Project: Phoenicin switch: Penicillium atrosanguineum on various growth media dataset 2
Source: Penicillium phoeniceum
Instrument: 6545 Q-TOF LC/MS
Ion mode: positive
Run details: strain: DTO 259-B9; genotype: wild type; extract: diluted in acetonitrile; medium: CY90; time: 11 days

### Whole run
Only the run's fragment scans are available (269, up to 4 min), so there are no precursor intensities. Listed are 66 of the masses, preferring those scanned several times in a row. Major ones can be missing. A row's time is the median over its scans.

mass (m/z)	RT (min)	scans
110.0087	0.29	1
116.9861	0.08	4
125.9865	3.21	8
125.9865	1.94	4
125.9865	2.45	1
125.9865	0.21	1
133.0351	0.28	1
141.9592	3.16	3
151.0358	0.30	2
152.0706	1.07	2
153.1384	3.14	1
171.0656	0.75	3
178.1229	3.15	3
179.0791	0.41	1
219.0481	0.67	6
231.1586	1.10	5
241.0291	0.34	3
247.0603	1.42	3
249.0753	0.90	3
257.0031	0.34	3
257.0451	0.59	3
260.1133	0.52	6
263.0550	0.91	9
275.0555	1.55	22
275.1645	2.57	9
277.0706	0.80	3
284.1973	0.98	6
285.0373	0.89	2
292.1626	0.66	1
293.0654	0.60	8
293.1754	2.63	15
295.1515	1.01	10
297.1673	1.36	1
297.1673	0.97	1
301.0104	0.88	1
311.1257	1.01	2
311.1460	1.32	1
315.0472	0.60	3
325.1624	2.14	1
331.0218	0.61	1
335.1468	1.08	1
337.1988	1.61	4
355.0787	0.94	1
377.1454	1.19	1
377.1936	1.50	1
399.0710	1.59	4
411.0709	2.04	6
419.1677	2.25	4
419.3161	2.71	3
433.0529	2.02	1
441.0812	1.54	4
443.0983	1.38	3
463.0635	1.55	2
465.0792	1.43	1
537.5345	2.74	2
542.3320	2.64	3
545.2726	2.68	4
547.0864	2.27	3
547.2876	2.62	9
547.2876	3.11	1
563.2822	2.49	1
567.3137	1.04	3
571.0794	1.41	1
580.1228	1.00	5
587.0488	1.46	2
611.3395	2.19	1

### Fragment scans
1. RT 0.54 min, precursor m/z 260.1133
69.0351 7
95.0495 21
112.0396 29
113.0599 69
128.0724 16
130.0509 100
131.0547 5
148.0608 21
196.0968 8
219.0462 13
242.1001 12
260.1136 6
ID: C11H18NO6+; most likely C11H17NO6 as [M+H]+. No structure assigned. (p = 0.80).
Annotated peaks:
  69.0351: C4H5O+
  95.0495: C6H7O+
  112.0396: C5H6NO2+
  113.0599: C6H9O2+
  130.0509: C5H8NO3+
  148.0608: C5H10NO4+
  196.0968: C10H14NO3+
  242.1001: C11H16NO5+
  260.1136: C11H18NO6+ (precursor)

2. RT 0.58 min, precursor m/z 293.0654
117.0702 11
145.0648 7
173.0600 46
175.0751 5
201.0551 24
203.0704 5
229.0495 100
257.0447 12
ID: C14H13O7+; most likely C14H12O7 as [M+H]+. No structure assigned. (p = 0.99).
Annotated peaks:
  117.0702: C9H9+
  145.0648: C10H9O+
  173.0600: C11H9O2+
  175.0751: C11H11O2+
  201.0551: C12H9O3+
  203.0704: C12H11O3+
  229.0495: C13H9O4+
  257.0447: C14H9O5+

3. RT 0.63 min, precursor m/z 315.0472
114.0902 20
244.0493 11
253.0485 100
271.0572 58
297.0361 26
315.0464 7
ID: Appears at about the same time as scan 2, and the two masses fit one molecule, C14H12O7, as [M+H]+ there and [M+Na]+ here. The ion is then C14H12NaO7+.
Annotated peaks:
  253.0485: C13H10NaO4+
  271.0572: C13H12NaO5+
  297.0361: C14H10NaO6+
  315.0464: C14H12NaO7+ (precursor)

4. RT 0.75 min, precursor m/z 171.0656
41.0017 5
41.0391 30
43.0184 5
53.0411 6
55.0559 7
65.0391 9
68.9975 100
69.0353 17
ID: C8H11O4+; most likely C8H10O4 as [M+H]+. No structure assigned. (p = 0.93).
Chance of each structure for C8H10O4 [M+H]+:
  methyl 4-cyclopropyl-2,4-dioxobutanoate, COC(=O)C(=O)CC(=O)C1CC1, p=0.07
  methyl 2-hydroxy-4-oxocyclohex-2-ene-1-carboxylate, COC(=O)C1CCC(=O)C=C1O, p=0.05
  methyl 2,6-dioxocyclohexane-1-carboxylate, COC(=O)C1C(=O)CCCC1=O, p=0.03
  none of these, p=0.85
Annotated peaks:
  41.0017: C2HO+
  41.0391: C3H5+
  43.0184: C2H3O+
  55.0559: C4H7+
  65.0391: C5H5+
  68.9975: C3HO2+

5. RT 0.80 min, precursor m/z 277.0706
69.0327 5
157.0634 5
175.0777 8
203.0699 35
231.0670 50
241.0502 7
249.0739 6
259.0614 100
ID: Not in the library, but it fragments like Oxyresveratrol (Oc1cc(O)cc(C=Cc2ccc(O)cc2O)c1) offset by +31.9898 = +O2. So [M+H]+ of C14H12O6. Reads as two more oxygens. The formula is firmer than the structure.
Annotated peaks:
  157.0634: C11H9O+
  203.0699: C12H11O3+
  231.0670: C13H11O4+
  241.0502: C14H9O4+
  249.0739: C13H13O5+
  259.0614: C14H11O5+

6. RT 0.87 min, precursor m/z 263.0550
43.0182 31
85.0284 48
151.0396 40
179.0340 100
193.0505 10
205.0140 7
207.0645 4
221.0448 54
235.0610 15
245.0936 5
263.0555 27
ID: C13H11O6+; most likely C13H10O6 as [M+H]+. No structure assigned. (p = 0.91).
Chance of each structure for C13H10O6 [M+H]+:
  CC1=CC(=O)C(=Cc2c(O)cc(C)oc2=O)C(=O)O1, p=0.34
  Erubescenschromone A, CC1=CC(=O)C2(COc3cc(O)c(O)cc3C2=O)O1, p=0.06
  none of these, p=0.60
Annotated peaks:
  43.0182: C2H3O+
  85.0284: C4H5O2+
  151.0396: C8H7O3+
  179.0340: C9H7O4+
  193.0505: C10H9O4+
  207.0645: C11H11O4+
  221.0448: C11H9O5+
  235.0610: C12H11O5+
  263.0555: C13H11O6+ (precursor)

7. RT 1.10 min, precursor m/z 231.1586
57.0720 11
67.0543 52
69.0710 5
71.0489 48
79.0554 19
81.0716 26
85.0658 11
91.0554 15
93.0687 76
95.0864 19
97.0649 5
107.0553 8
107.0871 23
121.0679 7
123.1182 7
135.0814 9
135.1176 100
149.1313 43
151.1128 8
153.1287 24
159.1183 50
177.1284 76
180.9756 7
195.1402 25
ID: C12H23O4+; most likely C12H22O4 as [M+H]+. No structure assigned. (p = 0.93).
Annotated peaks:
  67.0543: C5H7+
  69.0710: C5H9+
  71.0489: C4H7O+
  79.0554: C6H7+
  85.0658: C5H9O+
  91.0554: C7H7+
  93.0687: C7H9+
  95.0864: C7H11+
  97.0649: C6H9O+
  107.0871: C8H11+
  123.1182: C9H15+
  135.0814: C9H11O+
  135.1176: C10H15+
  149.1313: C11H17+
  151.1128: C10H15O+
  153.1287: C10H17O+
  177.1284: C12H17O+

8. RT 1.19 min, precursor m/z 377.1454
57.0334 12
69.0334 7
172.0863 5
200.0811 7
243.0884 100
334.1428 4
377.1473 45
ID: Formula C17H20N4O6, ion [M+H]+. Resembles Riboflavin (Cc1cc2nc3c(=O)[nH]c(=O)nc-3n(CC(O)C(O)C(O)CO)c2cc1C) but not peak for peak; possibly an isomer.
Annotated peaks:
  57.0334: C3H5O+
  69.0334: C4H5O+
  172.0863: C10H10N3+
  200.0811: C11H10N3O+
  334.1428: C16H20N3O5+
  377.1473: C17H21N4O6+ (precursor)

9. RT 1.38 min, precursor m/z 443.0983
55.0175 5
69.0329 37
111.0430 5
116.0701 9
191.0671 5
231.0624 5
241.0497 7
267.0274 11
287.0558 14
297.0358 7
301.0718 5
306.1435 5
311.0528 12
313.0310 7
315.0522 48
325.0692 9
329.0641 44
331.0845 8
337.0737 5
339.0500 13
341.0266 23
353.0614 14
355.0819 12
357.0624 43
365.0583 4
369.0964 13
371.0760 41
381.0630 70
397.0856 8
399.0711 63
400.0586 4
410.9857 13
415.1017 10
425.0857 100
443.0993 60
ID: C22H19O10+; most likely C22H18O10 as [M+H]+. No structure assigned. (p = 0.95).
Annotated peaks:
  55.0175: C3H3O+
  69.0329: C4H5O+
  111.0430: C6H7O2+
  231.0624: C13H11O4+
  241.0497: C14H9O4+
  287.0558: C15H11O6+
  297.0358: C16H9O6+
  301.0718: C16H13O6+
  311.0528: C17H11O6+
  313.0310: C16H9O7+
  315.0522: C16H11O7+
  325.0692: C18H13O6+
  329.0641: C17H13O7+
  337.0737: C19H13O6+
  339.0500: C18H11O7+
  341.0266: C17H9O8+
  353.0614: C19H13O7+
  355.0819: C19H15O7+
  357.0624: C18H13O8+
  369.0964: C20H17O7+
  371.0760: C19H15O8+
  381.0630: C20H13O8+
  399.0711: C20H15O9+
  415.1017: C21H19O9+
  425.0857: C22H17O9+
  443.0993: C22H19O10+ (precursor)

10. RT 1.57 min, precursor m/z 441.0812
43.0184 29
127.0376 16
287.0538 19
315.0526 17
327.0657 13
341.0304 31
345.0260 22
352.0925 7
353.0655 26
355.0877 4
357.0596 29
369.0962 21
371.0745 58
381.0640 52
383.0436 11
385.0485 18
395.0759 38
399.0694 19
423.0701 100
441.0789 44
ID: C22H17O10+; most likely C22H16O10 as [M+H]+. No structure assigned. (p = 0.96).
Annotated peaks:
  43.0184: C2H3O+
  127.0376: C6H7O3+
  287.0538: C15H11O6+
  315.0526: C16H11O7+
  327.0657: C21H11O4+
  341.0304: C17H9O8+
  345.0260: C16H9O9+
  353.0655: C19H13O7+
  357.0596: C18H13O8+
  369.0962: C20H17O7+
  371.0745: C19H15O8+
  395.0759: C21H15O8+
  399.0694: C20H15O9+
  423.0701: C22H15O9+
  441.0789: C22H17O10+ (precursor)

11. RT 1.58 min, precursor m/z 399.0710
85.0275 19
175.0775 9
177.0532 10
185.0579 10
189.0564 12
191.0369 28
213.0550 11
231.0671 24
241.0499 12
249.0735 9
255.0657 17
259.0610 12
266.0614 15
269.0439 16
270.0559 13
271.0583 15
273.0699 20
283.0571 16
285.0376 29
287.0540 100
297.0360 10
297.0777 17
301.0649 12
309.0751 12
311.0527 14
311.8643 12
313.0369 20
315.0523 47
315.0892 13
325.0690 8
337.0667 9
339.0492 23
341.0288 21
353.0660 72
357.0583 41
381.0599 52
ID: C20H15O9+; most likely C20H14O9 as [M+H]+. No structure assigned. (p = 0.95).
Annotated peaks:
  85.0275: C4H5O2+
  177.0532: C10H9O3+
  185.0579: C12H9O2+
  213.0550: C13H9O3+
  231.0671: C13H11O4+
  241.0499: C14H9O4+
  255.0657: C15H11O4+
  259.0610: C14H11O5+
  269.0439: C15H9O5+
  271.0583: C15H11O5+
  283.0571: C16H11O5+
  285.0376: C15H9O6+
  287.0540: C15H11O6+
  297.0360: C16H9O6+
  297.0777: C17H13O5+
  309.0751: C18H13O5+
  311.0527: C17H11O6+
  313.0369: C16H9O7+
  315.0523: C16H11O7+
  315.0892: C17H15O6+
  325.0690: C18H13O6+
  337.0667: C19H13O6+
  339.0492: C18H11O7+
  341.0288: C17H9O8+
  353.0660: C19H13O7+
  357.0583: C18H13O8+
  381.0599: C20H13O8+

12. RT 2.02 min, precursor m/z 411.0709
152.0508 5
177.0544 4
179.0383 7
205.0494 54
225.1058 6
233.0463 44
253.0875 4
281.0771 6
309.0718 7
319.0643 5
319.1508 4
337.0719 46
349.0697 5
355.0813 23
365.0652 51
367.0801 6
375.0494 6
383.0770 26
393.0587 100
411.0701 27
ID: C21H15O9+; most likely C21H14O9 as [M+H]+. No structure assigned. (p = 0.88).
Annotated peaks:
  177.0544: C10H9O3+
  205.0494: C11H9O4+
  233.0463: C12H9O5+
  281.0771: C17H13O4+
  309.0718: C18H13O5+
  337.0719: C19H13O6+
  349.0697: C20H13O6+
  355.0813: C19H15O7+
  365.0652: C20H13O7+
  367.0801: C20H15O7+
  375.0494: C21H11O7+
  383.0770: C20H15O8+
  393.0587: C21H13O8+
  411.0701: C21H15O9+ (precursor)

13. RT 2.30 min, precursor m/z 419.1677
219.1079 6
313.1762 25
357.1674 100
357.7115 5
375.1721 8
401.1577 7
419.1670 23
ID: C20H28NaO8+; most likely C20H28O8 as [M+Na]+. No structure assigned. (p = 0.92).
Chance of each structure for C20H28O8 [M+Na]+:
  C=C1C2=CC(=O)C(C)(CC3OC(O)(C(C)CC)C(C)(C(=O)O)C3C(O)C1O)O2, p=0.10
  none of these, p=0.90
Annotated peaks:
  313.1762: C18H26NaO3+
  357.1674: C19H26NaO5+
  401.1577: C20H26NaO7+
  419.1670: C20H28NaO8+ (precursor)

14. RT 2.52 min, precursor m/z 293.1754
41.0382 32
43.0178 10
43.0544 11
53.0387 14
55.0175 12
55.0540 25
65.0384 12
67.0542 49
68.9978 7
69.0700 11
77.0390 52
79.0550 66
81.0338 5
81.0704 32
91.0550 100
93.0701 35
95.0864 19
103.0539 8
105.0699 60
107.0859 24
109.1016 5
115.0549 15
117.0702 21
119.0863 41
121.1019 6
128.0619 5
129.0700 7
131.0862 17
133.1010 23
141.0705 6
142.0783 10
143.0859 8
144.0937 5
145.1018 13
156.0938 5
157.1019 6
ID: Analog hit: 3-methylidene-4-[(E)-3-methyl-4-(4-methyl-5-oxooxolan-2-yl)but-2-enyl]oxolan-2-one | C=C1C(=O)OCC1CC=C(C)CC1CC(C)C(=O)O1 | [M+H]+ | delta +28.0313 | +C2H4. Ion C17H25O4+, neutral C17H24O4. The scaffold is a hypothesis.
Annotated peaks:
  41.0382: C3H5+
  43.0178: C2H3O+
  43.0544: C3H7+
  53.0387: C4H5+
  55.0540: C4H7+
  65.0384: C5H5+
  67.0542: C5H7+
  69.0700: C5H9+
  77.0390: C6H5+
  79.0550: C6H7+
  81.0704: C6H9+
  91.0550: C7H7+
  93.0701: C7H9+
  95.0864: C7H11+
  103.0539: C8H7+
  105.0699: C8H9+
  107.0859: C8H11+
  109.1016: C8H13+
  115.0549: C9H7+
  117.0702: C9H9+
  119.0863: C9H11+
  121.1019: C9H13+
  129.0700: C10H9+
  131.0862: C10H11+
  133.1010: C10H13+
  141.0705: C11H9+
  143.0859: C11H11+
  145.1018: C11H13+
  157.1019: C12H13+

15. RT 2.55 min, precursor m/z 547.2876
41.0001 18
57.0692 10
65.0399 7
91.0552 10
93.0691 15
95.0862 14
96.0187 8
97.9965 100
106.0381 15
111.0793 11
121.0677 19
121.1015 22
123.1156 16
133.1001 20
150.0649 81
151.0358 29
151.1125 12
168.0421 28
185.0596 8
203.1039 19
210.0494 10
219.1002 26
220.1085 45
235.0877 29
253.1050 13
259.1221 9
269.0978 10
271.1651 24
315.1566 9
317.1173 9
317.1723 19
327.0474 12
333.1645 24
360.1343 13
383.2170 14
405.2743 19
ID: C28H44NaO9+; most likely C28H44O9 as [M+Na]+. No structure assigned. This scan alone may not settle the call. (p = 0.90).
Chance of each structure for C28H44O9 [M+Na]+:
  CC=C(C)CC(C=C(C)C(O)C(C)C=C(C)C(O)C(C)C=CC(O)CC=CC(O)C(O)C(=O)O)C(=O)O, p=0.32
  none of these, p=0.68
Annotated peaks:
  41.0001: H2NaO+
  57.0692: C4H9+
  65.0399: C5H5+
  91.0552: C7H7+
  93.0691: C7H9+
  95.0862: C7H11+
  121.1015: C9H13+
  151.0358: C6H8NaO3+
  151.1125: C10H15O+
  185.0596: C12H9O2+
  271.1651: C16H24NaO2+
  317.1173: C12H22NaO8+
  333.1645: C17H26NaO5+
  383.2170: C22H32NaO4+
  405.2743: C26H38NaO2+

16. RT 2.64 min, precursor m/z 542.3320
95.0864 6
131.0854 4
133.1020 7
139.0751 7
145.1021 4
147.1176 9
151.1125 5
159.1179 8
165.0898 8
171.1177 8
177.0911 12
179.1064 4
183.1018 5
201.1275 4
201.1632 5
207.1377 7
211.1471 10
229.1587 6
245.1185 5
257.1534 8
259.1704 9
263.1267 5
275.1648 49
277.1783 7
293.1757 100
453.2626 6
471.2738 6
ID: Elutes with scan 15, and together they fit one molecule, C28H44O9, as [M+Na]+ there and [M+NH4]+ here. That would make the ion C28H48NO9+.
Annotated peaks:
  95.0864: C7H11+
  131.0854: C10H11+
  133.1020: C10H13+
  139.0751: C8H11O2+
  145.1021: C11H13+
  147.1176: C11H15+
  151.1125: C10H15O+
  159.1179: C12H15+
  165.0898: C10H13O2+
  171.1177: C13H15+
  177.0911: C11H13O2+
  179.1064: C11H15O2+
  183.1018: C10H15O3+
  201.1275: C14H17O+
  201.1632: C15H21+
  207.1377: C13H19O2+
  211.1471: C16H19+
  229.1587: C16H21O+
  245.1185: C15H17O3+
  257.1534: C17H21O2+
  259.1704: C17H23O2+
  263.1267: C15H19O4+
  275.1648: C17H23O3+
  277.1783: C17H25O3+
  293.1757: C17H25O4+
  453.2626: C28H37O5+
  471.2738: C28H39O6+

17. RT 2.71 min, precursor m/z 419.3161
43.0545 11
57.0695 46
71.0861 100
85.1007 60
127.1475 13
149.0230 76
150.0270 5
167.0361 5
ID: Putatively Bis(3,5,5-trimethylhexyl) phthalate (C26H42O4, [M+H]+): CC(CCOC(=O)c1ccccc1C(=O)OCCC(C)CC(C)(C)C)CC(C)(C)C Could also be Diisononyl phthalate (CC(C)CCCCCCOC(=O)c1ccccc1C(=O)OCCCCCCC(C)C).
Annotated peaks:
  43.0545: C3H7+
  57.0695: C4H9+
  71.0861: C5H11+
  85.1007: C6H13+
  127.1475: C9H19+
  149.0230: C8H5O3+

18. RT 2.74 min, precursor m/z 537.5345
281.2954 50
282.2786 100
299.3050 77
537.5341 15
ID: [M+H]+ of C34H68N2O2; probably N-[2-(hexadecanoylamino)ethyl]hexadecanamide, CCCCCCCCCCCCCCCC(=O)NCCNC(=O)CCCCCCCCCCCCCCC or a near isomer. (p = 0.72).
Annotated peaks:
  281.2954: C18H37N2+
  282.2786: C18H36NO+
  299.3050: C18H39N2O+
  537.5341: C34H69N2O2+ (precursor)

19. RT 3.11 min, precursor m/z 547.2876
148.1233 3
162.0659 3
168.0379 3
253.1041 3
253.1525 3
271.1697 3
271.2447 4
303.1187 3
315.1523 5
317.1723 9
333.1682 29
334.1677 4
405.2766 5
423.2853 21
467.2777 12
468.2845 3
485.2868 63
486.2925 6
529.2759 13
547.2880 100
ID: Tentatively CC=C(C)CC(C=C(C)C(O)C(C)C=C(C)C(O)C(C)C=CC(O)CC=CC(O)C(O)C(=O)O)C(=O)O or a related isomer (C28H44O9, [M+Na]+). (p = 0.52).
Chance of each structure for C28H44O9 [M+Na]+:
  CC=C(C)CC(C=C(C)C(O)C(C)C=C(C)C(O)C(C)C=CC(O)CC=CC(O)C(O)C(=O)O)C(=O)O, p=0.35
  none of these, p=0.65
Annotated peaks:
  271.1697: C18H23O2+
  315.1523: C17H24NaO4+
  405.2766: C26H38NaO2+
  423.2853: C26H40NaO3+
  467.2777: C27H40NaO5+
  485.2868: C27H42NaO6+
  529.2759: C28H42NaO8+
  547.2880: C28H44NaO9+ (precursor)

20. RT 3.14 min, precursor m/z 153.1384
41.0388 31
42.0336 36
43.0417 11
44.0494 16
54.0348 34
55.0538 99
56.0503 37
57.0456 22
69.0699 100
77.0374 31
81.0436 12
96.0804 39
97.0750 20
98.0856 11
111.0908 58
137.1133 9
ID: C9H16N2, [M+H]+: 1,8-Diazabicyclo[5.4.0]undec-7-ene or an isomer (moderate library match). C1CCC2=NCCCN2CC1. Compound class: Organoheterocyclic compounds / Azepanes.
Annotated peaks:
  41.0388: C3H5+
  42.0336: C2H4N+
  44.0494: C2H6N+
  54.0348: C3H4N+
  55.0538: C4H7+
  56.0503: C3H6N+
  69.0699: C5H9+
  96.0804: C6H10N+
  97.0750: C5H9N2+
  111.0908: C6H11N2+

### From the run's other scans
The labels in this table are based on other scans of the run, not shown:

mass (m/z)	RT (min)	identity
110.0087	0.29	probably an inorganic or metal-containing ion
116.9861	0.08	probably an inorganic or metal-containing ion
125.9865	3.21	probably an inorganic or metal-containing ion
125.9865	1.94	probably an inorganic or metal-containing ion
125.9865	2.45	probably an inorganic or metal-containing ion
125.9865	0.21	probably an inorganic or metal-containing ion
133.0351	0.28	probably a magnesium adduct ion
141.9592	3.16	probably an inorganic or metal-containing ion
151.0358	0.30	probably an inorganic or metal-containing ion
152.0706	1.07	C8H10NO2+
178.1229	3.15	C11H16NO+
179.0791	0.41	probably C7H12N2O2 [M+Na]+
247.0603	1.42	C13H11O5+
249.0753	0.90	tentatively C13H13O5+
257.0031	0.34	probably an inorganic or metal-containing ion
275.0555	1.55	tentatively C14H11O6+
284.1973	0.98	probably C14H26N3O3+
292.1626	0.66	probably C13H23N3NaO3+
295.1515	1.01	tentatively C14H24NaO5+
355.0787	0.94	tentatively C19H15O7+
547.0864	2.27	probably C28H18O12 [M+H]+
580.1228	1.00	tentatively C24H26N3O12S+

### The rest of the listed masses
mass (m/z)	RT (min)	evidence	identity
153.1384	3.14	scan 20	tentatively 1,8-Diazabicyclo[5.4.0]undec-7-ene or an isomer, C9H16N2 [M+H]+, usually a lab contaminant
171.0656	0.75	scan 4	probably C8H10O4 [M+H]+
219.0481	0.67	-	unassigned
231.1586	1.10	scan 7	probably C12H22O4 [M+H]+
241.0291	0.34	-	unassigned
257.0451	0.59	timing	probably [M+H-2H2O]+ of the molecule that gives 293.0654 (C14H12O7)
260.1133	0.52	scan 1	probably C11H17NO6 [M+H]+
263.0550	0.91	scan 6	probably C13H10O6 [M+H]+
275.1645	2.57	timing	probably [M+H-H2O]+ of the molecule that gives 293.1754 (C17H24O4)
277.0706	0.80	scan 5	probably C14H12O6 [M+H]+
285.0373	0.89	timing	probably [M+Na]+ of the molecule that gives 263.0550 (C13H10O6)
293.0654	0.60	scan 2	probably C14H12O7 [M+H]+
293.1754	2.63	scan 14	probably C17H24O4 [M+H]+
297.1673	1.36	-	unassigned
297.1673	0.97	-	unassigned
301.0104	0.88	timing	probably [M+K]+ of the molecule that gives 263.0550 (C13H10O6)
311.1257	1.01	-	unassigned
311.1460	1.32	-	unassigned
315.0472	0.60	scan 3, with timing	probably [M+Na]+ of the molecule that gives 293.0654 (C14H12O7)
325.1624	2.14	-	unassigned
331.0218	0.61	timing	probably [M+K]+ of the molecule that gives 293.0654 (C14H12O7)
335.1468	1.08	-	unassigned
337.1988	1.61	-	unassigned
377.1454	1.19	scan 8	tentatively Riboflavin or an isomer, C17H20N4O6 [M+H]+
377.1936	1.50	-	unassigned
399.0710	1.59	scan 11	probably C20H14O9 [M+H]+
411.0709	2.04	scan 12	probably C21H14O9 [M+H]+
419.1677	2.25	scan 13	probably C20H28O8 [M+Na]+
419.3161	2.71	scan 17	putatively Bis(3,5,5-trimethylhexyl) phthalate or an isomer, C26H42O4 [M+H]+, usually a lab contaminant
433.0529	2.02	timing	probably [M+Na]+ of the molecule that gives 411.0709 (C21H14O9)
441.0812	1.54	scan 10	probably C22H16O10 [M+H]+
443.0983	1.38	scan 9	probably C22H18O10 [M+H]+
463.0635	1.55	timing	probably [M+Na]+ of the molecule that gives 441.0812 (C22H16O10)
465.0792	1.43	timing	probably [M+Na]+ of the molecule that gives 443.0983 (C22H18O10)
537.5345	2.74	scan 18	likely N-[2-(hexadecanoylamino)ethyl]hexadecanamide or an isomer, C34H68N2O2 [M+H]+, usually a lab contaminant
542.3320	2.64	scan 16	probably C28H44O9 [M+NH4]+
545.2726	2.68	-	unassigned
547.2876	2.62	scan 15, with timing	probably [M+Na]+ of the molecule that gives 542.3320 (C28H44O9)
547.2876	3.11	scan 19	tentatively CC=C(C)CC(C=C(C)C(O)C(C)C=C(C)C(O)C(C)C=CC(O)CC=CC(O)C(O)C(=O)O)C(=O)O or an isomer, C28H44O9 [M+Na]+
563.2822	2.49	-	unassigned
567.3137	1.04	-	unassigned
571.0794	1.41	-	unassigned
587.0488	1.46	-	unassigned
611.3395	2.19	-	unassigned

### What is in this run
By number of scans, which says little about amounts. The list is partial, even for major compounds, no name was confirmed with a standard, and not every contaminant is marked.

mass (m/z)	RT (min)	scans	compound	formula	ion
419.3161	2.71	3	putatively Bis(3,5,5-trimethylhexyl) phthalate or an isomer, usually a lab contaminant	C26H42O4	[M+H]+
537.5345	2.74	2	likely N-[2-(hexadecanoylamino)ethyl]hexadecanamide or an isomer, usually a lab contaminant	C34H68N2O2	[M+H]+
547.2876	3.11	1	tentatively CC=C(C)CC(C=C(C)C(O)C(C)C=C(C)C(O)C(C)C=CC(O)CC=CC(O)C(O)C(=O)O)C(=O)O or an isomer	C28H44O9	[M+Na]+
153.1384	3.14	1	tentatively 1,8-Diazabicyclo[5.4.0]undec-7-ene or an isomer, usually a lab contaminant	C9H16N2	[M+H]+
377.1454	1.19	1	tentatively Riboflavin or an isomer	C17H20N4O6	[M+H]+